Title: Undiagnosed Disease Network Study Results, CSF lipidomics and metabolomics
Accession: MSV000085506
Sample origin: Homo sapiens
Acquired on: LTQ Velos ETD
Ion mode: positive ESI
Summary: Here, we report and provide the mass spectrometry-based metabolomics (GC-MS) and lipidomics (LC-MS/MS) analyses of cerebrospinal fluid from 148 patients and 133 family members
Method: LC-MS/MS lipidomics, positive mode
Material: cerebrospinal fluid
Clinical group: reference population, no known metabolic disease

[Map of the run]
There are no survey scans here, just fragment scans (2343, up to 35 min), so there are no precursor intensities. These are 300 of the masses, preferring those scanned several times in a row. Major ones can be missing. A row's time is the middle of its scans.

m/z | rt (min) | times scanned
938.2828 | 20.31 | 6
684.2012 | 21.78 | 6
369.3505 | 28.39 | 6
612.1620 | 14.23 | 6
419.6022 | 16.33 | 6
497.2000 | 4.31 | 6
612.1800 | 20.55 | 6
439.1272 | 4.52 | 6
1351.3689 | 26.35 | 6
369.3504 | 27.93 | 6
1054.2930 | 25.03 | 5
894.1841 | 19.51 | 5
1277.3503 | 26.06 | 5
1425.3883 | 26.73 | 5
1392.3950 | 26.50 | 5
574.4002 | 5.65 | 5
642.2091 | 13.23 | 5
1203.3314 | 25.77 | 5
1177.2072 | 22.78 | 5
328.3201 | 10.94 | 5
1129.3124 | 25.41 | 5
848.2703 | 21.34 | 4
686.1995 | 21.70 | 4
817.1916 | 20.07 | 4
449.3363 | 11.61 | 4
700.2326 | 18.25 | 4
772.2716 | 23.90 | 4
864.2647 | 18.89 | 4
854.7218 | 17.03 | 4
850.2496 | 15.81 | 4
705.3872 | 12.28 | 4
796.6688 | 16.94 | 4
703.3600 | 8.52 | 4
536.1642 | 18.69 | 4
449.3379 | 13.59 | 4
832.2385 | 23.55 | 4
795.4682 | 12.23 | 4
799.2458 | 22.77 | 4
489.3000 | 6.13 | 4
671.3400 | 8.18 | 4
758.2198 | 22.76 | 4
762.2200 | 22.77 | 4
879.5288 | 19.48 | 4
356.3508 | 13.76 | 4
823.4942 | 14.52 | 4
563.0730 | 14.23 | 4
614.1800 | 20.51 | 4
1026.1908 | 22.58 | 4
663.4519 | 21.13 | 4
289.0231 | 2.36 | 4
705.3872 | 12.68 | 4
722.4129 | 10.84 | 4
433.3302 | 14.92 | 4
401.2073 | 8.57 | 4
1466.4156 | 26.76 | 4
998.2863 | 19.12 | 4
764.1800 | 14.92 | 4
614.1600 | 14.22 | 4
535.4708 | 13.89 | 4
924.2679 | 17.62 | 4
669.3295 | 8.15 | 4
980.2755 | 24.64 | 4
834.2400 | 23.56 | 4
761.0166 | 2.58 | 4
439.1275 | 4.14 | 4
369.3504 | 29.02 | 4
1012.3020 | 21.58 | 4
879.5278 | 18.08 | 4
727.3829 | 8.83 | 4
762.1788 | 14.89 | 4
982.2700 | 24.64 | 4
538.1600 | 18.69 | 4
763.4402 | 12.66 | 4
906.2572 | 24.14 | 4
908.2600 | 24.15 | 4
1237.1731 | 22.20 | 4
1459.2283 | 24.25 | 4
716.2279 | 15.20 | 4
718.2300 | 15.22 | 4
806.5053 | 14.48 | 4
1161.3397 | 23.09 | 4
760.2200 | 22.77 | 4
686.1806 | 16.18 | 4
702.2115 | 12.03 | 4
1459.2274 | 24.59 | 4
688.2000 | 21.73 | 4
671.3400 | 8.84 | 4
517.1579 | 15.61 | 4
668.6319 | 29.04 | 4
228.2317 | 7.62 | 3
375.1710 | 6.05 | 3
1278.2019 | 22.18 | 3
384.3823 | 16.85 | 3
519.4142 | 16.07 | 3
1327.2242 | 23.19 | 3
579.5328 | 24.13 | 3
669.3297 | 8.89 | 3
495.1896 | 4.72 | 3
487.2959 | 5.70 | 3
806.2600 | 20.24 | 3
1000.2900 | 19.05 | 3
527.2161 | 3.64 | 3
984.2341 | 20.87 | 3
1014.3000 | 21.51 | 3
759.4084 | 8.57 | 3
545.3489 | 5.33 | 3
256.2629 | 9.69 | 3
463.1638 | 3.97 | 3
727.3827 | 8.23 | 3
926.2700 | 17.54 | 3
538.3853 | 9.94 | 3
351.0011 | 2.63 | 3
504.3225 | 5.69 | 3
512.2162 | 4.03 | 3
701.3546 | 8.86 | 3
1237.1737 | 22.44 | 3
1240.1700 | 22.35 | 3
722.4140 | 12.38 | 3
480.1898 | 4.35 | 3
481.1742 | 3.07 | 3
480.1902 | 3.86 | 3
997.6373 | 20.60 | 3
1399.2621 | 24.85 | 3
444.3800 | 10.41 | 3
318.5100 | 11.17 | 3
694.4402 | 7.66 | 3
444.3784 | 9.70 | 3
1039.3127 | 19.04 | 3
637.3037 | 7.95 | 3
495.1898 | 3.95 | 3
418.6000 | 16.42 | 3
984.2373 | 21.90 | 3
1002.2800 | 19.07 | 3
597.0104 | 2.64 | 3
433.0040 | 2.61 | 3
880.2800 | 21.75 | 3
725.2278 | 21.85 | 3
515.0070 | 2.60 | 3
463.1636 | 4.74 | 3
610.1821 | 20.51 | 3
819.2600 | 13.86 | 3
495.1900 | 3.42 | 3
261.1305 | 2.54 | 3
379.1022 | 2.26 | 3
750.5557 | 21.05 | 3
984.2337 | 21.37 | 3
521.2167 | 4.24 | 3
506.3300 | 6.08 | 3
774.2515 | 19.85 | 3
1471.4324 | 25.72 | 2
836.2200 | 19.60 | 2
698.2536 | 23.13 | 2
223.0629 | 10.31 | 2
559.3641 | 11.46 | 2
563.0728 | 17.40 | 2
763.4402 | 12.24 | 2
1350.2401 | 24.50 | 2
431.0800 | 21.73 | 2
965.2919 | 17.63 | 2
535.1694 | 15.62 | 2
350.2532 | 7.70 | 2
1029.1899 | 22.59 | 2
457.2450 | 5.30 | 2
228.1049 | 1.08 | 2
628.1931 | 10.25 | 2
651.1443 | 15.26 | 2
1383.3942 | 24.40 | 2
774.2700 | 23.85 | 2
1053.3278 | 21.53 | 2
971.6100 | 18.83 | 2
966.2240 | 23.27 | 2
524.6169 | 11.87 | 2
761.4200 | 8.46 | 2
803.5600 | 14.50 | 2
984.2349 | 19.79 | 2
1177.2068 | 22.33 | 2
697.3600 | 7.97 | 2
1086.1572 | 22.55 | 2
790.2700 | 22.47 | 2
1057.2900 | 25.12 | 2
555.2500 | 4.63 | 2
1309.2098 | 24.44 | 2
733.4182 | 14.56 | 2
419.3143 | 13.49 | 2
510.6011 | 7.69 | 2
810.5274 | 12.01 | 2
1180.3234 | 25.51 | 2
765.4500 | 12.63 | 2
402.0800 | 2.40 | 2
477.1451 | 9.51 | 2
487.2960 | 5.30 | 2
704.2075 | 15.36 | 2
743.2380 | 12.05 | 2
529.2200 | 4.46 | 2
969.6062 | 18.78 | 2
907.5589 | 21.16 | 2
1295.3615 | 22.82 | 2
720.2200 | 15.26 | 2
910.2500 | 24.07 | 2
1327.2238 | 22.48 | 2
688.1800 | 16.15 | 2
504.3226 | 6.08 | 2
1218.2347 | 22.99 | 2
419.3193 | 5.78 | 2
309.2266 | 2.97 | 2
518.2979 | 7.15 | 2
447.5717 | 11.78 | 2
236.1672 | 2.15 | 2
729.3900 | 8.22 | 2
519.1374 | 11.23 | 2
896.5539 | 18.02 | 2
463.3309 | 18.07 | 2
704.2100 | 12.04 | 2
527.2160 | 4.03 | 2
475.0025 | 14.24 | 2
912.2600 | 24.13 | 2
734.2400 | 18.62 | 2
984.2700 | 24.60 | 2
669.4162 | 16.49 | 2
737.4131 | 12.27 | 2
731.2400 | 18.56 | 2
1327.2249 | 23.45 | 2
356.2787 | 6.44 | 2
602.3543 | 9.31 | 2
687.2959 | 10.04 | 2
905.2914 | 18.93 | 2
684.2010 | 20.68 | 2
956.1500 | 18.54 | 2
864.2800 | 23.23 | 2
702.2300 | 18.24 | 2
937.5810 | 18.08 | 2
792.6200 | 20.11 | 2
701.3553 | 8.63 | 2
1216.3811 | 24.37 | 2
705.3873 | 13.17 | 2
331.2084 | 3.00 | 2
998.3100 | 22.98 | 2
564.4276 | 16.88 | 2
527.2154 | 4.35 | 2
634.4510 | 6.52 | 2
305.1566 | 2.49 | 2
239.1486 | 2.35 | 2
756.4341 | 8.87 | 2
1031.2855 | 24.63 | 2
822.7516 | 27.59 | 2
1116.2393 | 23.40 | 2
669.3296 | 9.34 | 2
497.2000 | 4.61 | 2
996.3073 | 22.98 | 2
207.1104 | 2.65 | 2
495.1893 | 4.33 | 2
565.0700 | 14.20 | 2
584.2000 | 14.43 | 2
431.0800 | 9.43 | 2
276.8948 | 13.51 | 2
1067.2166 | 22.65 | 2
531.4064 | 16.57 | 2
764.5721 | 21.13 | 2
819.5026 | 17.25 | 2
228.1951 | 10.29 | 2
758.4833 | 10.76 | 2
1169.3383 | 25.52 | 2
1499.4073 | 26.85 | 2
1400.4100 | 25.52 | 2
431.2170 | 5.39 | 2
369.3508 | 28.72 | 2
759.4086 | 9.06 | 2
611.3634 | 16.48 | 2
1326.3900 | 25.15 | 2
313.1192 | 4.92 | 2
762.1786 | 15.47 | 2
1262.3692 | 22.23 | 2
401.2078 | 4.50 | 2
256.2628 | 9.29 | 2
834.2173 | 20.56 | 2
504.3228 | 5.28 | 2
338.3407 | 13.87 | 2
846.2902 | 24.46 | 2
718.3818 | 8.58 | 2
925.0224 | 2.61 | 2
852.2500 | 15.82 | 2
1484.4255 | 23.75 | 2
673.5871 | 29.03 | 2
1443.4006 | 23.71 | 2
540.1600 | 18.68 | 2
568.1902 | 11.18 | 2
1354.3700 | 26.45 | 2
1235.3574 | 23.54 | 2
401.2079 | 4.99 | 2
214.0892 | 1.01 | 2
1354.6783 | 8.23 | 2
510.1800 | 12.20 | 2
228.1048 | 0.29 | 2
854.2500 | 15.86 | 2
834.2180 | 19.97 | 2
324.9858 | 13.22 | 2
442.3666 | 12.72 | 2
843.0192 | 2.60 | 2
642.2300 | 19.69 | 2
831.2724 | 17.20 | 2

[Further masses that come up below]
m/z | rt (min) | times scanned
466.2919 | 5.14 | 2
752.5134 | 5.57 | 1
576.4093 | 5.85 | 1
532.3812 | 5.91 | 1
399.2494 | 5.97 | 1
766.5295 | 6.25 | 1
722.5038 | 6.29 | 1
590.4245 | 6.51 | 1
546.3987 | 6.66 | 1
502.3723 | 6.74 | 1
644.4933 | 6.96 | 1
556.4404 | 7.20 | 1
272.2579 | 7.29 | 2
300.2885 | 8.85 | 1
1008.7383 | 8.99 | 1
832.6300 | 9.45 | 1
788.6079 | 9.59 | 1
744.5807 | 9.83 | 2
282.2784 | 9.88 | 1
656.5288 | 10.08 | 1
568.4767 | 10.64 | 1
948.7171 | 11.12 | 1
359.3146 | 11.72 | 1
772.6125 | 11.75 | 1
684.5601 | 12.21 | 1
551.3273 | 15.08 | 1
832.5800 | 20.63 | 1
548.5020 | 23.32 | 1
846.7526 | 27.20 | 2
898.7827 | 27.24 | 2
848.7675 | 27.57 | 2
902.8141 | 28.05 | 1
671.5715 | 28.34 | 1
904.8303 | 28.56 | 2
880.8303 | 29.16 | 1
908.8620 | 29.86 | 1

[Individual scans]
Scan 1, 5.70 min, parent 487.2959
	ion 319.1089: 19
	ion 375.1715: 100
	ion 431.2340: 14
Tentatively CC(C)(C)c1cc2c(c(C(C)(C)C)c1)OP(=O)(O)Oc1c(cc(C(C)(C)C)cc1C(C)(C)C)C2 (C29H43O4P, [M+H]+).
Annotated peaks: 431.2340 C25H36O4P+ (C4H8 lost) | 375.1715 C21H28O4P+ (C8H16 lost) | 319.1089 C17H20O4P+ (C12H24 lost)
Possible structures for C29H43O4P [M+H]+ (probability): CC(C)(C)c1cc2c(c(C(C)(C)C)c1)OP(=O)(O)Oc1c(cc(C(C)(C)C)cc1C(C)(C)C)C2 54% | CC(C)(C)c1ccc2c(C(C)(C)C)c1Cc1c(C(C)(C)C)ccc(c1C(C)(C)C)OP(=O)(O)O2 4% | COP1(=O)Oc2c(cc(C(C)(C)C)cc2C(C)(C)C)-c2cc(C(C)(C)C)cc(C(C)(C)C)c2O1 4% | CC(C)(C)c1cc2c(c(C(C)(C)C)c1)Cc1c(cc(C(C)(C)C)cc1C(C)(C)C)OP(=O)(O)O2 4% | not listed 34%

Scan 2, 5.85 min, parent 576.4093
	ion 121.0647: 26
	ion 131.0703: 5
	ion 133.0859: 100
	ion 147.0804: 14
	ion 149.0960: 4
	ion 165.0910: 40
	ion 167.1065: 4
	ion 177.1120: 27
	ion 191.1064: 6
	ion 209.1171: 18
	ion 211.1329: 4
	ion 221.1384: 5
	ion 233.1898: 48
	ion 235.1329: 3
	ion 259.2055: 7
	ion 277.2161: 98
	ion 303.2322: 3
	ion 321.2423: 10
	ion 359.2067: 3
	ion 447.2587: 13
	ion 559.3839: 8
Tentatively Anapoe-X-114, CC(C)(C)CC(C)(C)c1ccc(OCCOCCOCCOCCOCCOCCOCCOCCO)cc1 (C30H54O9, [M+NH4]+).
Annotated peaks: 559.3839 C30H55O9+ (NH3 lost) | 447.2587 C22H39O9+ (C8H19N lost) | 277.2161 C18H29O2+ | 259.2055 C18H27O+ | 233.1898 C16H25O+ | 221.1384 C10H21O5+ | 209.1171 C12H17O3+ | 191.1064 C12H15O2+ | 177.1120 C8H17O4+ | 165.0910 C10H13O2+ | 149.0960 C10H13O+ | 147.0804 C10H11O+ | 133.0859 C6H13O3+ | 131.0703 C6H11O3+ | 121.0647 C8H9O+
Possible structures for C30H54O9 [M+NH4]+ (probability): Anapoe-X-114, CC(C)(C)CC(C)(C)c1ccc(OCCOCCOCCOCCOCCOCCOCCOCCO)cc1 61% | not listed 39%

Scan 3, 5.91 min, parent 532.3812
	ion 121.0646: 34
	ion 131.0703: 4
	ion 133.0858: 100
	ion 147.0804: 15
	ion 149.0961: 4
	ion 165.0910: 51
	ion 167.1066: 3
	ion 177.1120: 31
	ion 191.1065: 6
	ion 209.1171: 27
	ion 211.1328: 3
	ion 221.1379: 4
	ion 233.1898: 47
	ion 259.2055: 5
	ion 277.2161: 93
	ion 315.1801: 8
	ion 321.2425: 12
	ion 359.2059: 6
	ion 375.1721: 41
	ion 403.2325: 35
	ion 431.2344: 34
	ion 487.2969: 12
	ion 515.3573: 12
[M+NH4]+ of C28H50O8, probably CC(C)(C)CC(C)(C)c1ccc(OCCOCCOCCOCCOCCOCCOCCO)cc1. Likely class: Benzene and substituted derivatives.
Annotated peaks: 515.3573 C28H51O8+ (NH3 lost) | 403.2325 C20H35O8+ (*c1ccc(OCCOCCOCCOCCOCCOCCOCCO)cc1) | 359.2059 C18H31O7+ (C10H23NO lost) | 315.1801 C16H27O6+ | 277.2161 C18H29O2+ (*CCOCCOc1ccc(C(C)(C)CC(C)(C)C)cc1) | 259.2055 C18H27O+ | 233.1898 C16H25O+ (*CCOc1ccc(C(C)(C)CC(C)(C)C)cc1) | 209.1171 C12H17O3+ | 191.1065 C12H15O2+ | 165.0910 C10H13O2+ | 149.0961 C10H13O+ | 147.0804 C10H11O+ | 121.0646 C8H9O+
Possible structures for C28H50O8 [M+NH4]+ (probability): CC(C)(C)CC(C)(C)c1ccc(OCCOCCOCCOCCOCCOCCOCCO)cc1 73% | not listed 27%

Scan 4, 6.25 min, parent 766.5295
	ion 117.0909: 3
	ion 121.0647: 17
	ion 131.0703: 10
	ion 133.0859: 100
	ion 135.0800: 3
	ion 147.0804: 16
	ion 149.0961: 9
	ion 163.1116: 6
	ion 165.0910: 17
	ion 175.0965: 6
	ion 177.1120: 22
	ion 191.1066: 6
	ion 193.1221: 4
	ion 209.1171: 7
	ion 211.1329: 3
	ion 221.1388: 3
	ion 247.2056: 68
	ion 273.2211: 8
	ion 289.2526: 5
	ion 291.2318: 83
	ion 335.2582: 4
Tentatively CCCCCCCCCc1ccc(OCCOCCOCCOCCOCCOCCOCCOCCOCCOCCOCCOCCO)cc1 or a related isomer (C39H72O13, [M+NH4]+). Likely class: Phenol ethers.
Annotated peaks: 291.2318 C19H31O2+ | 289.2526 C20H33O+ | 273.2211 C19H29O+ | 247.2056 C17H27O+ | 209.1171 C12H17O3+ | 193.1221 C12H17O2+ | 191.1066 C12H15O2+ | 177.1120 C8H17O4+ | 175.0965 C8H15O4+ | 165.0910 C10H13O2+ | 163.1116 C11H15O+ | 149.0961 C10H13O+ | 147.0804 C10H11O+ | 133.0859 C6H13O3+ | 131.0703 C6H11O3+ | 121.0647 C8H9O+
Possible structures for C39H72O13 [M+NH4]+ (probability): CCCCCCCCCc1ccc(OCCOCCOCCOCCOCCOCCOCCOCCOCCOCCOCCOCCO)cc1 36% | CCC(C)CCC(CC)c1ccc(OCCOCCOCCOCCOCCOCCOCCOCCOCCOCCOCCOCCO)cc1 4% | CCCCCCC(C)(C)c1ccc(OCCOCCOCCOCCOCCOCCOCCOCCOCCOCCOCCOCCO)cc1 3% | not listed 57%

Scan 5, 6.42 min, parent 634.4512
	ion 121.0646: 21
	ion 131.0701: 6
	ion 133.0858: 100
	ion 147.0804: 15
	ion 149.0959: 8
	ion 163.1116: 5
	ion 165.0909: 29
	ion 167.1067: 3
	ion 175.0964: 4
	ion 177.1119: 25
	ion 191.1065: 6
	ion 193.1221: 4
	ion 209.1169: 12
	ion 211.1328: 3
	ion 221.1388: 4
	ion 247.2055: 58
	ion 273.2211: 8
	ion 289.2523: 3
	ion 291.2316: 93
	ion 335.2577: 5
Tentatively Nonoxynol-9, CCCCCCCCCc1ccc(OCCOCCOCCOCCOCCOCCOCCOCCOCCO)cc1 (C33H60O10, [M+NH4]+).
Annotated peaks: 335.2577 C21H35O3+ | 291.2316 C19H31O2+ | 273.2211 C19H29O+ | 247.2055 C17H27O+ | 221.1388 C10H21O5+ | 209.1169 C12H17O3+ | 193.1221 C12H17O2+ | 191.1065 C12H15O2+ | 177.1119 C8H17O4+ | 175.0964 C8H15O4+ | 165.0909 C10H13O2+ | 163.1116 C11H15O+ | 149.0959 C10H13O+ | 147.0804 C10H11O+ | 133.0858 C6H13O3+ | 131.0701 C6H11O3+ | 121.0646 C8H9O+
Possible structures for C33H60O10 [M+NH4]+ (probability): Nonoxynol-9, CCCCCCCCCc1ccc(OCCOCCOCCOCCOCCOCCOCCOCCOCCO)cc1 52% | CCC(C)CCC(CC)c1ccc(OCCOCCOCCOCCOCCOCCOCCOCCOCCO)cc1 7% | CCC(C)CC(C)(CC)c1ccc(OCCOCCOCCOCCOCCOCCOCCOCCOCCO)cc1 6% | CCCCCCC(C)(C)c1ccc(OCCOCCOCCOCCOCCOCCOCCOCCOCCO)cc1 5% | not listed 30%

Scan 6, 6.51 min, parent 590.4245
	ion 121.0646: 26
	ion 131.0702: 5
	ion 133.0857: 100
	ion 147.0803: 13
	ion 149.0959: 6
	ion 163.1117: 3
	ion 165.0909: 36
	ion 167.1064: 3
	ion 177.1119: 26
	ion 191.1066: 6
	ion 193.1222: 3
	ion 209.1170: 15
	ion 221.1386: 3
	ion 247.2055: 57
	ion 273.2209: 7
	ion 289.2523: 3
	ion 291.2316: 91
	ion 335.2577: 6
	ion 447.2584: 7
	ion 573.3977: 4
Tentatively CCCCCCCCCc1ccc(OCCOCCOCCOCCOCCOCCOCCOCCO)cc1 or a related isomer (C31H56O9, [M+NH4]+).
Annotated peaks: 447.2584 C22H39O9+ (C9H21N lost) | 291.2316 C19H31O2+ | 273.2209 C19H29O+ | 247.2055 C17H27O+ | 209.1170 C12H17O3+ | 191.1066 C12H15O2+ | 165.0909 C10H13O2+ | 149.0959 C10H13O+ | 147.0803 C10H11O+ | 131.0702 C6H11O3+ | 121.0646 C8H9O+
Possible structures for C31H56O9 [M+NH4]+ (probability): CCCCCCCCCc1ccc(OCCOCCOCCOCCOCCOCCOCCOCCO)cc1 32% | CCCCCCC(C)(C)c1ccc(OCCOCCOCCOCCOCCOCCOCCOCCO)cc1 6% | CCC(C)CCC(CC)c1ccc(OCCOCCOCCOCCOCCOCCOCCOCCO)cc1 4% | CCCCC(CCCC)c1ccc(OCCOCCOCCOCCOCCOCCOCCOCCO)cc1 4% | CCCCCC(C)(CC)c1ccc(OCCOCCOCCOCCOCCOCCOCCOCCO)cc1 3% | not listed 51%

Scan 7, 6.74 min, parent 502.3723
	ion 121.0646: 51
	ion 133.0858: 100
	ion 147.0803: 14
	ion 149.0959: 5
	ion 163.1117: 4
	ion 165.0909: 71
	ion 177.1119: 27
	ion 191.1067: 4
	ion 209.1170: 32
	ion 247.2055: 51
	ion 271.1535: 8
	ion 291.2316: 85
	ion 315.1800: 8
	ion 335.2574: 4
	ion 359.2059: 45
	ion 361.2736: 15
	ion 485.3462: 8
Tentatively CCCCCCCCCc1ccc(OCCOCCOCCOCCOCCOCCO)cc1 or a related isomer (C27H48O7, [M+NH4]+).
Annotated peaks: 485.3462 C27H49O7+ (NH3 lost) | 359.2059 C18H31O7+ (C9H21N lost) | 315.1800 C16H27O6+ (C11H25NO lost) | 271.1535 C14H23O5+ | 247.2055 C17H27O+ | 209.1170 C12H17O3+ | 165.0909 C10H13O2+ | 149.0959 C10H13O+ | 147.0803 C10H11O+ | 121.0646 C8H9O+
Possible structures for C27H48O7 [M+NH4]+ (probability): CCCCCCCCCc1ccc(OCCOCCOCCOCCOCCOCCO)cc1 37% | CCCCCCC(C)(C)c1ccc(OCCOCCOCCOCCOCCOCCO)cc1 29% | CCC(C)CCC(CC)c1ccc(OCCOCCOCCOCCOCCOCCO)cc1 4% | not listed 30%

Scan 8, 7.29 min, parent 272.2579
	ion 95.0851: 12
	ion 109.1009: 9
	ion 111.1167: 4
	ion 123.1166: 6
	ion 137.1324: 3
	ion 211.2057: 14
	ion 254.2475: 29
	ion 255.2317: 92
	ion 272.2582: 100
Level 3: C16H33NO2 | [M+H]+ | Myristoyl Ethanolamide or isomer | CCCCCCCCCCCCCC(=O)NCCO Chain, branch and double-bond positions are not determined.
Annotated peaks: 272.2582 C16H34NO2+ (precursor) | 255.2317 C16H31O2+ (NH3 lost) | 254.2475 C16H32NO+ (H2O lost) | 211.2057 C14H27O+ (C2H7NO lost) | 123.1166 C9H15+ | 111.1167 C8H15+ (C8H19NO2 lost) | 109.1009 C8H13+ | 95.0851 C7H11+

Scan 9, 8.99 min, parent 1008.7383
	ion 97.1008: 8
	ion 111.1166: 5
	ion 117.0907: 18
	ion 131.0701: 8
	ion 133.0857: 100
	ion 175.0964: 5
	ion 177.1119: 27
Tentatively CCCCCCCCCCCCCCCCOCCOCCOCCOCCOCCOCCOCCOCCOCCOCCOCCOCCOCCOCCOCCOCCOCCO or a related isomer (C50H102O18, [M+NH4]+).
Annotated peaks: 177.1119 C8H17O4+ | 175.0964 C8H15O4+ | 133.0857 C6H13O3+ | 131.0701 C6H11O3+ | 117.0907 C6H13O2+ | 111.1166 C8H15+ | 97.1008 C7H13+

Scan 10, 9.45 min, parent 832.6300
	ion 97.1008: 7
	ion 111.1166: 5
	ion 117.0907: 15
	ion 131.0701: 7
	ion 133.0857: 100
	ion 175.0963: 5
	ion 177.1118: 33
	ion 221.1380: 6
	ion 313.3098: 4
Tentatively CCCCCCCCCCCCCCCCOCCOCCOCCOCCOCCOCCOCCOCCOCCOCCOCCOCCOCCO or a related isomer (C42H86O14, [M+NH4]+).
Annotated peaks: 313.3098 C20H41O2+ | 221.1380 C10H21O5+ | 177.1118 C8H17O4+ | 175.0963 C8H15O4+ | 133.0857 C6H13O3+ | 131.0701 C6H11O3+ | 117.0907 C6H13O2+ | 111.1166 C8H15+ | 97.1008 C7H13+

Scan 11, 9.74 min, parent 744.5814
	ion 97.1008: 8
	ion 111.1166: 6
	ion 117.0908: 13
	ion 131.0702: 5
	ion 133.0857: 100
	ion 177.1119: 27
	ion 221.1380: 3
Tentatively CCCCCCCCCCCCCCCCOCCOCCOCCOCCOCCOCCOCCOCCOCCOCCOCCO or a related isomer (C38H78O12, [M+NH4]+).
Annotated peaks: 177.1119 C8H17O4+ | 133.0857 C6H13O3+ | 131.0702 C6H11O3+ | 117.0908 C6H13O2+ | 111.1166 C8H15+ | 97.1008 C7H13+

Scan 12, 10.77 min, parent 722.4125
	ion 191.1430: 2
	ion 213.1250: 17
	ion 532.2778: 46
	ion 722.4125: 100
Tentatively Antioxidant TH-1790, Cc1cc(C(C)(C)C)c(O)c(C)c1Cn1c(=O)n(Cc2c(C)cc(C(C)(C)C)c(O)c2C)c(=O)n(Cc2c(C)cc(C(C)(C)C)c(O)c2C)c1=O (C42H57N3O6, [M+Na]+). Likely class: Benzene and substituted derivatives.
Annotated peaks: 722.4125 C42H57N3NaO6+ (precursor) | 532.2778 C29H39N3NaO5+ (C13H18O lost) | 213.1250 C13H18NaO+ | 191.1430 C13H19O+
Possible structures for C42H57N3O6 [M+Na]+ (probability): Antioxidant TH-1790, Cc1cc(C(C)(C)C)c(O)c(C)c1Cn1c(=O)n(Cc2c(C)cc(C(C)(C)C)c(O)c2C)c(=O)n(Cc2c(C)cc(C(C)(C)C)c(O)c2C)c1=O 57% | CCc1cc(Cn2c(=O)n(Cc3cc(CC)c(O)c(C(C)(C)C)c3)c(=O)n(Cc3cc(CC)c(O)c(C(C)(C)C)c3)c2=O)cc(C(C)(C)C)c1O 4% | CC(C)c1cc(Cn2c(=O)n(Cc3cc(C(C)C)c(O)c(C(C)C)c3)c(=O)n(Cc3cc(C(C)C)c(O)c(C(C)C)c3)c2=O)cc(C(C)C)c1O 4% | not listed 35%

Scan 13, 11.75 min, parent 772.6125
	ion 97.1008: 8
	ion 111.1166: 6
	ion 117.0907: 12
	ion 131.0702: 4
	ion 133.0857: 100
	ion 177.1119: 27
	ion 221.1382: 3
Tentatively CCCCCCCCCCCCCCCCCCOCCOCCOCCOCCOCCOCCOCCOCCOCCOCCOCCO or a related isomer (C40H82O12, [M+NH4]+).
Annotated peaks: 177.1119 C8H17O4+ | 133.0857 C6H13O3+ | 131.0702 C6H11O3+ | 117.0907 C6H13O2+ | 111.1166 C8H15+ | 97.1008 C7H13+

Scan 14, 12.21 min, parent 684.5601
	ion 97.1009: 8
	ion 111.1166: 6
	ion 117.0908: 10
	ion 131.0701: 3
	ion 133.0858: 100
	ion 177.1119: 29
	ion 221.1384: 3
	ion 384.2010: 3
Tentatively CCCCCCCCCCCCCCCCCCOCCOCCOCCOCCOCCOCCOCCOCCOCCO or a related isomer (C36H74O10, [M+NH4]+). Likely class: Organooxygen compounds.
Annotated peaks: 117.0908 C6H13O2+ | 111.1166 C8H15+ | 97.1009 C7H13+

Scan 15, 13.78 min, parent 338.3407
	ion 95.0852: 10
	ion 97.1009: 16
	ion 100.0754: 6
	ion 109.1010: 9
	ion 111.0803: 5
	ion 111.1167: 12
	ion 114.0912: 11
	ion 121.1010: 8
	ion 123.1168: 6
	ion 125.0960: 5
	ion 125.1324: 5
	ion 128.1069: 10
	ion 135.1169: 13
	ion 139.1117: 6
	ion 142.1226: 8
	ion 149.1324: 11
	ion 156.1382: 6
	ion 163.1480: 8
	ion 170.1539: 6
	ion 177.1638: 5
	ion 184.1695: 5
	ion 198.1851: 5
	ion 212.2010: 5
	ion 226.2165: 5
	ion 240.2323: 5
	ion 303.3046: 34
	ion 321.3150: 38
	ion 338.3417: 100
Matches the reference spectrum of FA 22:1 amide: C22H43NO, ion [M+H]+. The chain is known only by its carbons and double bonds.
Annotated peaks: 338.3417 C22H44NO+ (precursor) | 321.3150 C22H41O+ (NH3 lost) | 303.3046 C22H39+ (H2O + NH3 lost) | 240.2323 C15H30NO+ (C7H14 lost) | 226.2165 C14H28NO+ (C8H16 lost) | 212.2010 C13H26NO+ (C9H18 lost) | 198.1851 C12H24NO+ (C10H20 lost) | 184.1695 C11H22NO+ (C11H22 lost) | 177.1638 C13H21+ | 170.1539 C10H20NO+ (C12H24 lost) | 163.1480 C12H19+ | 156.1382 C9H18NO+ (C13H26 lost) | 149.1324 C11H17+ | 142.1226 C8H16NO+ (C14H28 lost) | 139.1117 C9H15O+ (C13H29N lost) | 135.1169 C10H15+ | 128.1069 C7H14NO+ | 125.1324 C9H17+ | 123.1168 C9H15+ | 121.1010 C9H13+ | 114.0912 C6H12NO+ | 111.1167 C8H15+ | 109.1010 C8H13+ | 97.1009 C7H13+

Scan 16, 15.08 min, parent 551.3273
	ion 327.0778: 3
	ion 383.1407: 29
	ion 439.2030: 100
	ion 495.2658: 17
Tentatively bis(2,4-ditert-butylphenyl) phenyl phosphate, CC(C)(C)c1ccc(OP(=O)(Oc2ccccc2)Oc2ccc(C(C)(C)C)cc2C(C)(C)C)c(C(C)(C)C)c1 (C34H47O4P, [M+H]+). Likely class: Organic phosphoric acids and derivatives.
Annotated peaks: 495.2658 C30H40O4P+ (C4H8 lost) | 439.2030 C26H32O4P+ (C8H16 lost) | 383.1407 C22H24O4P+ (C12H24 lost)
Possible structures for C34H47O4P [M+H]+ (probability): bis(2,4-ditert-butylphenyl) phenyl phosphate, CC(C)(C)c1ccc(OP(=O)(Oc2ccccc2)Oc2ccc(C(C)(C)C)cc2C(C)(C)C)c(C(C)(C)C)c1 55% | not listed 45%

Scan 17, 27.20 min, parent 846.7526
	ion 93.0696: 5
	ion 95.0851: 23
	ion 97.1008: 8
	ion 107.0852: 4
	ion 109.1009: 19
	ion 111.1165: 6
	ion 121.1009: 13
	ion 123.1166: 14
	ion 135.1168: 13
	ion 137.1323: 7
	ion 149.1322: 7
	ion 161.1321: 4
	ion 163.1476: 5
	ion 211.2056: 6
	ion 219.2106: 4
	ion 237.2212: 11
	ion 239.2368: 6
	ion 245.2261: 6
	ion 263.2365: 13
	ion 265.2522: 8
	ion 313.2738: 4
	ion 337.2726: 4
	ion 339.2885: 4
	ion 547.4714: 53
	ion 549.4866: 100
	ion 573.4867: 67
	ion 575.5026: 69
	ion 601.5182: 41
triacylglycerol; TG 50:3; C53H96O6; [M+NH4]+. Only the total of carbons and double bonds is known.
Annotated peaks: 601.5182 C39H69O4+ | 575.5026 C37H67O4+ | 573.4867 C37H65O4+ | 549.4866 C35H65O4+ | 547.4714 C35H63O4+ | 265.2522 C18H33O+ | 263.2365 C18H31O+ | 245.2261 C18H29+ | 239.2368 C16H31O+ | 237.2212 C16H29O+ | 219.2106 C16H27+ | 211.2056 C14H27O+ | 163.1476 C12H19+ | 149.1322 C11H17+ | 137.1323 C10H17+ | 135.1168 C10H15+ | 123.1166 C9H15+ | 121.1009 C9H13+ | 111.1165 C8H15+ | 109.1009 C8H13+ | 97.1008 C7H13+ | 95.0851 C7H11+ | 93.0696 C7H9+

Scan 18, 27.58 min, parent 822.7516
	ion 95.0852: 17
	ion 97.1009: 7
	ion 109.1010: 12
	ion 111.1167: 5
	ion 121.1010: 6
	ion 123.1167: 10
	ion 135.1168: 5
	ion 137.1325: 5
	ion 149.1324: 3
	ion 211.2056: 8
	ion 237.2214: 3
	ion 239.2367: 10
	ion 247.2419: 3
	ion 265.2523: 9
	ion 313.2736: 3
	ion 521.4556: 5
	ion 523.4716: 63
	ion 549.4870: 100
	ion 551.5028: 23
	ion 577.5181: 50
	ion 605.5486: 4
triacylglycerol; TG 48:1; C51H96O6; [M+NH4]+. Only the total of carbons and double bonds is known.
Annotated peaks: 577.5181 C37H69O4+ | 551.5028 C35H67O4+ | 549.4870 C35H65O4+ | 523.4716 C33H63O4+ | 521.4556 C33H61O4+ | 265.2523 C18H33O+ | 239.2367 C16H31O+ | 211.2056 C14H27O+ | 137.1325 C10H17+ | 135.1168 C10H15+ | 123.1167 C9H15+ | 121.1010 C9H13+ | 111.1167 C8H15+ | 109.1010 C8H13+ | 97.1009 C7H13+ | 95.0852 C7H11+

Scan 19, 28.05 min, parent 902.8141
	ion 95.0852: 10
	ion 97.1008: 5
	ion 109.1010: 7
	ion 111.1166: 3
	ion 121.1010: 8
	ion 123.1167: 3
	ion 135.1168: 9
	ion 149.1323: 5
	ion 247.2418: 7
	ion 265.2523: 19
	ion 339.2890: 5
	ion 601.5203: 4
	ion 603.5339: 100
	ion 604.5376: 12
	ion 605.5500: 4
triacylglycerol; TG 54:3; C57H104O6; [M+NH4]+.
Annotated peaks: 605.5500 C39H73O4+ | 603.5339 C39H71O4+ | 339.2890 C21H39O3+ | 265.2523 C18H33O+ | 247.2418 C18H31+ | 149.1323 C11H17+ | 135.1168 C10H15+ | 121.1010 C9H13+ | 109.1010 C8H13+ | 97.1008 C7H13+ | 95.0852 C7H11+

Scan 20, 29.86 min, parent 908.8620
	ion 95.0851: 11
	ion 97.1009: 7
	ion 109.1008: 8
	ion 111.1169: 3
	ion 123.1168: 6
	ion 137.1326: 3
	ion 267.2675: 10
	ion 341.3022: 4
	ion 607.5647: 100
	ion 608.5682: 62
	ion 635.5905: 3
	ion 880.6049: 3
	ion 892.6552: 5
Lipid: TG 54:0 (C57H110O6, [M+NH4]+).
Annotated peaks: 607.5647 C39H75O4+ | 267.2675 C18H35O+ | 123.1168 C9H15+ | 109.1008 C8H13+ | 97.1009 C7H13+ | 95.0851 C7H11+

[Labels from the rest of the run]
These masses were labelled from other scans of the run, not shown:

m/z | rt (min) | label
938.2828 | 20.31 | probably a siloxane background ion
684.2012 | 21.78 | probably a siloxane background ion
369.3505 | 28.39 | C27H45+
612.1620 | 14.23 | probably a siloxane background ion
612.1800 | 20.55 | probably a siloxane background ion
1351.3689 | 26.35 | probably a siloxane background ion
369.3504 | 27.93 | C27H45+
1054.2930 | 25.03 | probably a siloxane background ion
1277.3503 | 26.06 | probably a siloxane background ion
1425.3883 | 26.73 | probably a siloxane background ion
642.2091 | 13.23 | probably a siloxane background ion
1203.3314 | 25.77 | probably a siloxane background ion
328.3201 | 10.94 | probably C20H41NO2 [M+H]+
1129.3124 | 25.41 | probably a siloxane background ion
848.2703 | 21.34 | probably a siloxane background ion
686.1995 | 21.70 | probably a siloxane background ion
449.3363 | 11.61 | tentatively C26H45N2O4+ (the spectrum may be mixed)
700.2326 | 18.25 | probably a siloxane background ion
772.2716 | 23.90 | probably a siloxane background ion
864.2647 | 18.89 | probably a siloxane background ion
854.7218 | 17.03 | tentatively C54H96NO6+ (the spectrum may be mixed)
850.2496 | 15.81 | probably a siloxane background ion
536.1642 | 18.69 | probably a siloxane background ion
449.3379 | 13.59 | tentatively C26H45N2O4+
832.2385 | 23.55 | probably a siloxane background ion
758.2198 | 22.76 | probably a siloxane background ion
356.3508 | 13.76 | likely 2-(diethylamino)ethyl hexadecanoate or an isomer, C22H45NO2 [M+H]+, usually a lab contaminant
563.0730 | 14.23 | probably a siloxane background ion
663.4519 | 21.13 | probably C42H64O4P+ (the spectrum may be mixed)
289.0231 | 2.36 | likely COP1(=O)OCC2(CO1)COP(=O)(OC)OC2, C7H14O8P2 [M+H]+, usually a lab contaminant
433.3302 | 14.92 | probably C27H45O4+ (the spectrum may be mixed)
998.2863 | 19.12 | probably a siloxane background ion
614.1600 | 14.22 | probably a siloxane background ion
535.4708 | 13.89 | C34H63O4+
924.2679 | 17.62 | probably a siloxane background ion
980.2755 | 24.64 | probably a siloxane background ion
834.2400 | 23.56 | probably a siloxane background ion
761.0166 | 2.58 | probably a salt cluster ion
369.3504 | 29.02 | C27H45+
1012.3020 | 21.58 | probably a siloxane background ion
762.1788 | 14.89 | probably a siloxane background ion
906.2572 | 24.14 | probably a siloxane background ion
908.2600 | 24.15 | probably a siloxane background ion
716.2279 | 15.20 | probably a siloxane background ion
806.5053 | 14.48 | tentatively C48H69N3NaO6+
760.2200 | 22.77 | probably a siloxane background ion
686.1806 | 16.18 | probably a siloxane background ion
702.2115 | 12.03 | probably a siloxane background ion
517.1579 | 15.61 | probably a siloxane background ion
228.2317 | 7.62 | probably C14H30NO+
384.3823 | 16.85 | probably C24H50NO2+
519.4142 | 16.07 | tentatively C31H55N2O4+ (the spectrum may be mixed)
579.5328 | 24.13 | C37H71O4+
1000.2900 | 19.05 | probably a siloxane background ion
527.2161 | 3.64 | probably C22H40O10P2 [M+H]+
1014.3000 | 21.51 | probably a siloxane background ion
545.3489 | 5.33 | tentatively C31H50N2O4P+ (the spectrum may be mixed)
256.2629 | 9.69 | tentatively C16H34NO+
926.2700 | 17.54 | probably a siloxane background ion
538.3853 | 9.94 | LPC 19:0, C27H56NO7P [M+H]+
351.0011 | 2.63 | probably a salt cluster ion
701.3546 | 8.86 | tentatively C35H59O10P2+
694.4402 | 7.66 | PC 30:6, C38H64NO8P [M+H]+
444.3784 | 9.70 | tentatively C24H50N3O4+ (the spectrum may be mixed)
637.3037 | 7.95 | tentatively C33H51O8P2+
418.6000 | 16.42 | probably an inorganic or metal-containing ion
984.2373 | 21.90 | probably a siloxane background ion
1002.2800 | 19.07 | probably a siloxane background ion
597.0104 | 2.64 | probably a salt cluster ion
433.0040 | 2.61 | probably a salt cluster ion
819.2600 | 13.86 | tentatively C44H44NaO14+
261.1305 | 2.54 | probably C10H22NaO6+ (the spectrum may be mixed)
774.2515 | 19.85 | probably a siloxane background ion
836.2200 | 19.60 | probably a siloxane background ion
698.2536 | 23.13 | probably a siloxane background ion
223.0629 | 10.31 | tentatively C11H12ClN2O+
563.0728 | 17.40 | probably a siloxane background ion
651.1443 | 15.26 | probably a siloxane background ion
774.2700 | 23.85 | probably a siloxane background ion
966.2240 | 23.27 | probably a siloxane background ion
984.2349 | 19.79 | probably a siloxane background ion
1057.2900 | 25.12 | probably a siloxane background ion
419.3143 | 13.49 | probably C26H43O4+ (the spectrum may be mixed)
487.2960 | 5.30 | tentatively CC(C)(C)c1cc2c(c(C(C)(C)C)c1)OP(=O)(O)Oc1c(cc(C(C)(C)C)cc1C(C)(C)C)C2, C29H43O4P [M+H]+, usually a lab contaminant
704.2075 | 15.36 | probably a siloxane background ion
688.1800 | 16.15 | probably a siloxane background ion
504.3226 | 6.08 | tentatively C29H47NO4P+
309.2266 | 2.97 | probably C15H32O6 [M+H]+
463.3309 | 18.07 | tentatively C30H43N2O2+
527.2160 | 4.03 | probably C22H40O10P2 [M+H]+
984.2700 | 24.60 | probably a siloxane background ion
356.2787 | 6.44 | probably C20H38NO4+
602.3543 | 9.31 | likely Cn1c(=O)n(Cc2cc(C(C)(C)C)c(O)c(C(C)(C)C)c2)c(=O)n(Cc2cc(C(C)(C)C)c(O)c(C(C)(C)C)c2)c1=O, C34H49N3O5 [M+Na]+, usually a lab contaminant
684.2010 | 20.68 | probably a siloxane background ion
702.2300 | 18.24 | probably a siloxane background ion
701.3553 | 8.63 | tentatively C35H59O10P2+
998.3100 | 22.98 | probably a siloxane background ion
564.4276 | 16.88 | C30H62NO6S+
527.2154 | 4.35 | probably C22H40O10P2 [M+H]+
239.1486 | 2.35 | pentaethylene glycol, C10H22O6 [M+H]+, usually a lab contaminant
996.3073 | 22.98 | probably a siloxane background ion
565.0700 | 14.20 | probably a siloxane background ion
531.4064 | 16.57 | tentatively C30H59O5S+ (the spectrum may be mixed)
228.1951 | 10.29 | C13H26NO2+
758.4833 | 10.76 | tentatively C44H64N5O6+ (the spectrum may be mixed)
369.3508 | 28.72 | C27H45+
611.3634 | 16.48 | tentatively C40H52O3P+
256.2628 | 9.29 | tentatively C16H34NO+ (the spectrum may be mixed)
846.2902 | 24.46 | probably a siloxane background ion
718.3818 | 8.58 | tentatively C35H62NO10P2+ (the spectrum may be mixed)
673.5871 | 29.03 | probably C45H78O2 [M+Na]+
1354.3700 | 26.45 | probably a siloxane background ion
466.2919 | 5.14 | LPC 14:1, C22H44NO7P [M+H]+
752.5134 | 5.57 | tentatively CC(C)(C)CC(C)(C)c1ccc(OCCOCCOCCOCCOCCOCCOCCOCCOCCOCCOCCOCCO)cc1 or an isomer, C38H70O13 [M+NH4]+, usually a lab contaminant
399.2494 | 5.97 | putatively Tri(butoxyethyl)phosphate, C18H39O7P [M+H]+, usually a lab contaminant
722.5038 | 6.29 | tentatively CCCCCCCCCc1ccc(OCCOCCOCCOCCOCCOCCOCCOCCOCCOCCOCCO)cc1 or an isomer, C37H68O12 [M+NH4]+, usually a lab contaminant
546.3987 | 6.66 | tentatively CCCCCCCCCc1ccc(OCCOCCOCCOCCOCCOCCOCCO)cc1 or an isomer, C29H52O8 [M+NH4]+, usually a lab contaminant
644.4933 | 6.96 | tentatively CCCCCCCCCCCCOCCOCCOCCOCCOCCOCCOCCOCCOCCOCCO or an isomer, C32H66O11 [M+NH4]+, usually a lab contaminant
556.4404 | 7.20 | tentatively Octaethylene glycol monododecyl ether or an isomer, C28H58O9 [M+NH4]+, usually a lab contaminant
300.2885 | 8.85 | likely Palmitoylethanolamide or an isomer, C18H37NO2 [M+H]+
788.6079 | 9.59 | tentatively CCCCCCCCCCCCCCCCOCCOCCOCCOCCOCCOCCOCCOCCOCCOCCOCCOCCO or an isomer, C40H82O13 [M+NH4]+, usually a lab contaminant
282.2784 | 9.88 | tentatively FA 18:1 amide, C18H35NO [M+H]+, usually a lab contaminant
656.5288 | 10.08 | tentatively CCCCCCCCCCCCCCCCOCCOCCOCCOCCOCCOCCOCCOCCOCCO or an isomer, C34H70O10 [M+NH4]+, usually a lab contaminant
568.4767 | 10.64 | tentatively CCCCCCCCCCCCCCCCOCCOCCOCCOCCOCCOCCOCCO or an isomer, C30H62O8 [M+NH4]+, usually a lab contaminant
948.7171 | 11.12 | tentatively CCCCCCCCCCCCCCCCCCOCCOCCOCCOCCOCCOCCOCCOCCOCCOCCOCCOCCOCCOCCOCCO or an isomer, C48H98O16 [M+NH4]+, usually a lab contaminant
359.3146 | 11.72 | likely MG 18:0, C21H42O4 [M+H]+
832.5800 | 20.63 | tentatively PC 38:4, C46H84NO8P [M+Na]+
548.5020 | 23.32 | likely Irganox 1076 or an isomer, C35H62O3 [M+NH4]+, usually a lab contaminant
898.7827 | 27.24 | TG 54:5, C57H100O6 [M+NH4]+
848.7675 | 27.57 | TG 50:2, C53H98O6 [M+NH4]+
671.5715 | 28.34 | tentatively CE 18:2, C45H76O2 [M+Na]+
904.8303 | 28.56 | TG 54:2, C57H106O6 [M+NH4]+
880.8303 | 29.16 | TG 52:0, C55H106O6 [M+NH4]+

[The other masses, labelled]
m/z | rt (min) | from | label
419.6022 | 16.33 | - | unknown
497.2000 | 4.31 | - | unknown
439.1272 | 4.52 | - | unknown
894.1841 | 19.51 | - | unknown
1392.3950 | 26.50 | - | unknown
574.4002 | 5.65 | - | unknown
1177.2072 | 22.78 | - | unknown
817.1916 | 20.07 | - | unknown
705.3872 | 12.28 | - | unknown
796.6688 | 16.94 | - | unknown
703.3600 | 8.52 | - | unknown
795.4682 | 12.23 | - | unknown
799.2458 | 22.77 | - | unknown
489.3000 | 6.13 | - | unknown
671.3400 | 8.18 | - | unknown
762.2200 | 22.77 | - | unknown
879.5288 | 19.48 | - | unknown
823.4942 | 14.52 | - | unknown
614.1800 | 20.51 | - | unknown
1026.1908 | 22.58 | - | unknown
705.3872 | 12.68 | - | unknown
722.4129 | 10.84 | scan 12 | tentatively Antioxidant TH-1790, C42H57N3O6 [M+Na]+, usually a lab contaminant
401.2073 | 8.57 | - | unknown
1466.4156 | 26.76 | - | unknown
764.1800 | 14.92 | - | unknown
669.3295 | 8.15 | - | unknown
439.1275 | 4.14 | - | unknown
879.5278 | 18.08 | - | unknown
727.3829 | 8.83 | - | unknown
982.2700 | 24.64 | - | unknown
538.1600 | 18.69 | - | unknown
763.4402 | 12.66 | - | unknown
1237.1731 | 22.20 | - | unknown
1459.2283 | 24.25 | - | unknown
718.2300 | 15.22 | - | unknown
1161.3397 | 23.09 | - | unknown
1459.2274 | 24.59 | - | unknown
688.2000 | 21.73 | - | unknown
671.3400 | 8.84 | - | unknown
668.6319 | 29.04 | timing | probably [M+NH4]+ of the molecule that gives 673.5871 (C45H78O2)
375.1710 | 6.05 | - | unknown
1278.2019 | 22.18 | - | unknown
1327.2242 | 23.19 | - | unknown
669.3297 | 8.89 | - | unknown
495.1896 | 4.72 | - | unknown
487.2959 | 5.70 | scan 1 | tentatively CC(C)(C)c1cc2c(c(C(C)(C)C)c1)OP(=O)(O)Oc1c(cc(C(C)(C)C)cc1C(C)(C)C)C2, C29H43O4P [M+H]+, usually a lab contaminant
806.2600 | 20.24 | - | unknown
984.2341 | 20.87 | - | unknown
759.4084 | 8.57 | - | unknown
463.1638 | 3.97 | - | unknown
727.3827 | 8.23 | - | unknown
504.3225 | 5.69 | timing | probably [M+NH4]+ of the molecule that gives 487.2959 (C29H43O4P), usually a lab contaminant
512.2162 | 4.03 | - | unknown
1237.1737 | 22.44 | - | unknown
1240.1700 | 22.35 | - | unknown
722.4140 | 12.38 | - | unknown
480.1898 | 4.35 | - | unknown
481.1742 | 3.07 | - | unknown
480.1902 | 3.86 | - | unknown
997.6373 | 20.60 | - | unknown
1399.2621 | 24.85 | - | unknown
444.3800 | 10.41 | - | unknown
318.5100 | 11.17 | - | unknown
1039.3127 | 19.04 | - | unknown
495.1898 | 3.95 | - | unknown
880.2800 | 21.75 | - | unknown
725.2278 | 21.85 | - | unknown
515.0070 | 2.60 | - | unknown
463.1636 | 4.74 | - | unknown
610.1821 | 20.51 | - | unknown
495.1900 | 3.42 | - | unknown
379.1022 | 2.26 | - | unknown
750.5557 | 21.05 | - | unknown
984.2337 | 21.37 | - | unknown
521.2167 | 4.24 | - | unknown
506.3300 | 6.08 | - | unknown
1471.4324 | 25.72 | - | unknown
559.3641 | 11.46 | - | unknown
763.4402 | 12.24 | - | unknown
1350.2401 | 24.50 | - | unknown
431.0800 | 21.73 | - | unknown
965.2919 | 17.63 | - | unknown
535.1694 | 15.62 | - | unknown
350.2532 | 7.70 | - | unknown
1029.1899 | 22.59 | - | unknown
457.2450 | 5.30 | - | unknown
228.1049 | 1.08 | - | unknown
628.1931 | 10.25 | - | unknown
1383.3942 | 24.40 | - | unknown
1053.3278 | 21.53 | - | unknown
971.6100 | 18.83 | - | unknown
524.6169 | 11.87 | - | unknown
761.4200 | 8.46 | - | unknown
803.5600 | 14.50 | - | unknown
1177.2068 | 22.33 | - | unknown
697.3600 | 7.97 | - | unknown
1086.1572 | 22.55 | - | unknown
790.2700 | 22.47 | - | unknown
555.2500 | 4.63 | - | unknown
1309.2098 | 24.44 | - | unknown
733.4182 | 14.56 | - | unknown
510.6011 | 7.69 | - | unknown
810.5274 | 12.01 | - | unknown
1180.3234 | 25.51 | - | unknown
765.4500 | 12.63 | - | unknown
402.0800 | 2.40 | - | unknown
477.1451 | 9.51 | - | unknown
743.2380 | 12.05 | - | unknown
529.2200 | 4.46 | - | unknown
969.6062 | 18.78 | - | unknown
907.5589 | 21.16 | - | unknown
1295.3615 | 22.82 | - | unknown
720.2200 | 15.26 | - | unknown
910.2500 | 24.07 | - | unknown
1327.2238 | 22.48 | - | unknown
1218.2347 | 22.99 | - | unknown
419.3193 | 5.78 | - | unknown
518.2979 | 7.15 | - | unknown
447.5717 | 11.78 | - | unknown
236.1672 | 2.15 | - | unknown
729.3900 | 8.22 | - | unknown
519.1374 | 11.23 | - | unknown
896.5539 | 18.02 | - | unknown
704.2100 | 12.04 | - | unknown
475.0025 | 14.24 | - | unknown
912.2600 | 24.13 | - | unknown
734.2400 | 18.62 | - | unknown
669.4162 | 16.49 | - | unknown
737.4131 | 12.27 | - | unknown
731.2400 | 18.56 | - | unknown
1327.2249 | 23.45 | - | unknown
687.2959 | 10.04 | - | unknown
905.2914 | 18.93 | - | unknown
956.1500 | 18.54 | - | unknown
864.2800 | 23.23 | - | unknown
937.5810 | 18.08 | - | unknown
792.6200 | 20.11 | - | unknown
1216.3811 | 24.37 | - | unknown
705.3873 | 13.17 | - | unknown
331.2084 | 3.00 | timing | probably [M+Na]+ of the molecule that gives 309.2266 (C15H32O6)
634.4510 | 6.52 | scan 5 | tentatively Nonoxynol-9, C33H60O10 [M+NH4]+, usually a lab contaminant
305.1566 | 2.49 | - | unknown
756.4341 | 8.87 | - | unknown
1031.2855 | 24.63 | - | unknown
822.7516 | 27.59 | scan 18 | TG 48:1, C51H96O6 [M+NH4]+
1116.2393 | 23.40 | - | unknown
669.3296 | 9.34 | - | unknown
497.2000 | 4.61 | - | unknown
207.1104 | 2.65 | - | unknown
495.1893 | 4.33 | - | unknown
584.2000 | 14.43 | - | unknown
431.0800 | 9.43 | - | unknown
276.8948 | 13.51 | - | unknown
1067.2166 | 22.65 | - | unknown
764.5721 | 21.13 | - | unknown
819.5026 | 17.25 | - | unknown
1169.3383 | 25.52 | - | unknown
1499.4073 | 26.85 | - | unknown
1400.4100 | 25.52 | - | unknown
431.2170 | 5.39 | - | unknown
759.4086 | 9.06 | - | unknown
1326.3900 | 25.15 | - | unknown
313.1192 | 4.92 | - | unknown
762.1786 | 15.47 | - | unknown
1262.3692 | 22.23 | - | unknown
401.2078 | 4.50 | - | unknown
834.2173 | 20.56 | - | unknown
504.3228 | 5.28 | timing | probably [M+NH4]+ of the molecule that gives 487.2960 (C29H43O4P), usually a lab contaminant
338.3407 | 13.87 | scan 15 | putatively FA 22:1 amide, C22H43NO [M+H]+, usually a lab contaminant
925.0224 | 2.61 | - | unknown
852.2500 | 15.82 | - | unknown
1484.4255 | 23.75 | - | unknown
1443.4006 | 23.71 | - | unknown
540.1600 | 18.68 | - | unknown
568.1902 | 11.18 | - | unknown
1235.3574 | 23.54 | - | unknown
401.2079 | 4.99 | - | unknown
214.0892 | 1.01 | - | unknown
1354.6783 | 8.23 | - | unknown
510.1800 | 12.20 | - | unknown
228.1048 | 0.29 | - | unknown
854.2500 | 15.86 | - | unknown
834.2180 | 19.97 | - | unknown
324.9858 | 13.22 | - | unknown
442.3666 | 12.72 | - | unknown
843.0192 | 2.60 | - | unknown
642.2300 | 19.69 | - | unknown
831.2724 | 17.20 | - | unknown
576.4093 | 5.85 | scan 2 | tentatively Anapoe-X-114, C30H54O9 [M+NH4]+, usually a lab contaminant
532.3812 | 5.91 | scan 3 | likely CC(C)(C)CC(C)(C)c1ccc(OCCOCCOCCOCCOCCOCCOCCO)cc1, C28H50O8 [M+NH4]+, usually a lab contaminant
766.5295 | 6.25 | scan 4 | tentatively CCCCCCCCCc1ccc(OCCOCCOCCOCCOCCOCCOCCOCCOCCOCCOCCOCCO)cc1 or an isomer, C39H72O13 [M+NH4]+, usually a lab contaminant
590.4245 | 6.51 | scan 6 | tentatively CCCCCCCCCc1ccc(OCCOCCOCCOCCOCCOCCOCCOCCO)cc1 or an isomer, C31H56O9 [M+NH4]+, usually a lab contaminant
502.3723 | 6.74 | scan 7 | tentatively CCCCCCCCCc1ccc(OCCOCCOCCOCCOCCOCCO)cc1 or an isomer, C27H48O7 [M+NH4]+, usually a lab contaminant
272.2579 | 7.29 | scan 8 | tentatively Myristoyl Ethanolamide or an isomer, C16H33NO2 [M+H]+
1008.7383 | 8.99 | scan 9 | tentatively CCCCCCCCCCCCCCCCOCCOCCOCCOCCOCCOCCOCCOCCOCCOCCOCCOCCOCCOCCOCCOCCOCCO or an isomer, C50H102O18 [M+NH4]+, usually a lab contaminant
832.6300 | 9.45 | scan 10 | tentatively CCCCCCCCCCCCCCCCOCCOCCOCCOCCOCCOCCOCCOCCOCCOCCOCCOCCOCCO or an isomer, C42H86O14 [M+NH4]+, usually a lab contaminant
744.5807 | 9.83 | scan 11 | tentatively CCCCCCCCCCCCCCCCOCCOCCOCCOCCOCCOCCOCCOCCOCCOCCOCCO or an isomer, C38H78O12 [M+NH4]+, usually a lab contaminant
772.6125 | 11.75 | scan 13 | tentatively CCCCCCCCCCCCCCCCCCOCCOCCOCCOCCOCCOCCOCCOCCOCCOCCOCCO or an isomer, C40H82O12 [M+NH4]+, usually a lab contaminant
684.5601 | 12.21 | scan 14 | tentatively CCCCCCCCCCCCCCCCCCOCCOCCOCCOCCOCCOCCOCCOCCOCCO or an isomer, C36H74O10 [M+NH4]+, usually a lab contaminant
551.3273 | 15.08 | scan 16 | tentatively bis(2,4-ditert-butylphenyl) phenyl phosphate, C34H47O4P [M+H]+, usually a lab contaminant
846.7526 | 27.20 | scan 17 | TG 50:3, C53H96O6 [M+NH4]+
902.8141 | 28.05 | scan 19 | TG 54:3, C57H104O6 [M+NH4]+
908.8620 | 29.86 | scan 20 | TG 54:0, C57H110O6 [M+NH4]+

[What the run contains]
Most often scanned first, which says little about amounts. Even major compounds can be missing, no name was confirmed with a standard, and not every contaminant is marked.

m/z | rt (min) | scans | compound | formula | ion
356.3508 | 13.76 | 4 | likely 2-(diethylamino)ethyl hexadecanoate or an isomer, usually a lab contaminant | C22H45NO2 | [M+H]+
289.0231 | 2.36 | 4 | likely COP1(=O)OCC2(CO1)COP(=O)(OC)OC2, usually a lab contaminant | C7H14O8P2 | [M+H]+
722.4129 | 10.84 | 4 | tentatively Antioxidant TH-1790, usually a lab contaminant | C42H57N3O6 | [M+Na]+
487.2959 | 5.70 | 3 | tentatively CC(C)(C)c1cc2c(c(C(C)(C)C)c1)OP(=O)(O)Oc1c(cc(C(C)(C)C)cc1C(C)(C)C)C2, usually a lab contaminant | C29H43O4P | [M+H]+
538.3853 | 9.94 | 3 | LPC 19:0 | C27H56NO7P | [M+H]+
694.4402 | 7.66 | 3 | PC 30:6 | C38H64NO8P | [M+H]+
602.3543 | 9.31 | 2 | likely Cn1c(=O)n(Cc2cc(C(C)(C)C)c(O)c(C(C)(C)C)c2)c(=O)n(Cc2cc(C(C)(C)C)c(O)c(C(C)(C)C)c2)c1=O, usually a lab contaminant | C34H49N3O5 | [M+Na]+
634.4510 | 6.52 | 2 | tentatively Nonoxynol-9, usually a lab contaminant | C33H60O10 | [M+NH4]+
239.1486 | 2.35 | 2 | pentaethylene glycol, usually a lab contaminant | C10H22O6 | [M+H]+
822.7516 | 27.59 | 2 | TG 48:1 | C51H96O6 | [M+NH4]+
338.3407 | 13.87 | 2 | putatively FA 22:1 amide, usually a lab contaminant | C22H43NO | [M+H]+
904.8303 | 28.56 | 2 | TG 54:2 | C57H106O6 | [M+NH4]+
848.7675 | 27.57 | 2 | TG 50:2 | C53H98O6 | [M+NH4]+
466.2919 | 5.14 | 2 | LPC 14:1 | C22H44NO7P | [M+H]+
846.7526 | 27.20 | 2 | TG 50:3 | C53H96O6 | [M+NH4]+
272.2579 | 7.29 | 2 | tentatively Myristoyl Ethanolamide or an isomer | C16H33NO2 | [M+H]+
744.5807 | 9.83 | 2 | tentatively CCCCCCCCCCCCCCCCOCCOCCOCCOCCOCCOCCOCCOCCOCCOCCOCCO or an isomer, usually a lab contaminant | C38H78O12 | [M+NH4]+
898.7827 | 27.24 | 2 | TG 54:5 | C57H100O6 | [M+NH4]+
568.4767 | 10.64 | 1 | tentatively CCCCCCCCCCCCCCCCOCCOCCOCCOCCOCCOCCOCCO or an isomer, usually a lab contaminant | C30H62O8 | [M+NH4]+
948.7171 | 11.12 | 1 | tentatively CCCCCCCCCCCCCCCCCCOCCOCCOCCOCCOCCOCCOCCOCCOCCOCCOCCOCCOCCOCCOCCO or an isomer, usually a lab contaminant | C48H98O16 | [M+NH4]+
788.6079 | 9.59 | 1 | tentatively CCCCCCCCCCCCCCCCOCCOCCOCCOCCOCCOCCOCCOCCOCCOCCOCCOCCO or an isomer, usually a lab contaminant | C40H82O13 | [M+NH4]+
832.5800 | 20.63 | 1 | tentatively PC 38:4 | C46H84NO8P | [M+Na]+
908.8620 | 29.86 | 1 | TG 54:0 | C57H110O6 | [M+NH4]+
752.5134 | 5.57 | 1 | tentatively CC(C)(C)CC(C)(C)c1ccc(OCCOCCOCCOCCOCCOCCOCCOCCOCCOCCOCCOCCO)cc1 or an isomer, usually a lab contaminant | C38H70O13 | [M+NH4]+
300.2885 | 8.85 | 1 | likely Palmitoylethanolamide or an isomer | C18H37NO2 | [M+H]+
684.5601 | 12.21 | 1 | tentatively CCCCCCCCCCCCCCCCCCOCCOCCOCCOCCOCCOCCOCCOCCOCCO or an isomer, usually a lab contaminant | C36H74O10 | [M+NH4]+
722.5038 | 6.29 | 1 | tentatively CCCCCCCCCc1ccc(OCCOCCOCCOCCOCCOCCOCCOCCOCCOCCOCCO)cc1 or an isomer, usually a lab contaminant | C37H68O12 | [M+NH4]+
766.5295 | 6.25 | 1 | tentatively CCCCCCCCCc1ccc(OCCOCCOCCOCCOCCOCCOCCOCCOCCOCCOCCOCCO)cc1 or an isomer, usually a lab contaminant | C39H72O13 | [M+NH4]+
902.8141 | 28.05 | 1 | TG 54:3 | C57H104O6 | [M+NH4]+
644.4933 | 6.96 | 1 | tentatively CCCCCCCCCCCCOCCOCCOCCOCCOCCOCCOCCOCCOCCOCCO or an isomer, usually a lab contaminant | C32H66O11 | [M+NH4]+
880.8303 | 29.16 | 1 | TG 52:0 | C55H106O6 | [M+NH4]+
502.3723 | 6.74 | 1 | tentatively CCCCCCCCCc1ccc(OCCOCCOCCOCCOCCOCCO)cc1 or an isomer, usually a lab contaminant | C27H48O7 | [M+NH4]+
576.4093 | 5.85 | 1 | tentatively Anapoe-X-114, usually a lab contaminant | C30H54O9 | [M+NH4]+
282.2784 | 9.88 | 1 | tentatively FA 18:1 amide, usually a lab contaminant | C18H35NO | [M+H]+
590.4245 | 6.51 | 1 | tentatively CCCCCCCCCc1ccc(OCCOCCOCCOCCOCCOCCOCCOCCO)cc1 or an isomer, usually a lab contaminant | C31H56O9 | [M+NH4]+
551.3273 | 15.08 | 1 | tentatively bis(2,4-ditert-butylphenyl) phenyl phosphate, usually a lab contaminant | C34H47O4P | [M+H]+
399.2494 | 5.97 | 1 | putatively Tri(butoxyethyl)phosphate, usually a lab contaminant | C18H39O7P | [M+H]+
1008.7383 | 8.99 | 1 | tentatively CCCCCCCCCCCCCCCCOCCOCCOCCOCCOCCOCCOCCOCCOCCOCCOCCOCCOCCOCCOCCOCCOCCO or an isomer, usually a lab contaminant | C50H102O18 | [M+NH4]+
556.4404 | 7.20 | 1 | tentatively Octaethylene glycol monododecyl ether or an isomer, usually a lab contaminant | C28H58O9 | [M+NH4]+
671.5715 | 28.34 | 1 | tentatively CE 18:2 | C45H76O2 | [M+Na]+
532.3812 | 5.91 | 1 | likely CC(C)(C)CC(C)(C)c1ccc(OCCOCCOCCOCCOCCOCCOCCO)cc1, usually a lab contaminant | C28H50O8 | [M+NH4]+
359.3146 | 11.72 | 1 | likely MG 18:0 | C21H42O4 | [M+H]+
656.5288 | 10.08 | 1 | tentatively CCCCCCCCCCCCCCCCOCCOCCOCCOCCOCCOCCOCCOCCOCCO or an isomer, usually a lab contaminant | C34H70O10 | [M+NH4]+
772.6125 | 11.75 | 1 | tentatively CCCCCCCCCCCCCCCCCCOCCOCCOCCOCCOCCOCCOCCOCCOCCOCCOCCO or an isomer, usually a lab contaminant | C40H82O12 | [M+NH4]+
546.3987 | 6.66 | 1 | tentatively CCCCCCCCCc1ccc(OCCOCCOCCOCCOCCOCCOCCO)cc1 or an isomer, usually a lab contaminant | C29H52O8 | [M+NH4]+
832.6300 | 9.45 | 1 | tentatively CCCCCCCCCCCCCCCCOCCOCCOCCOCCOCCOCCOCCOCCOCCOCCOCCOCCOCCO or an isomer, usually a lab contaminant | C42H86O14 | [M+NH4]+
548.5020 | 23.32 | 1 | likely Irganox 1076 or an isomer, usually a lab contaminant | C35H62O3 | [M+NH4]+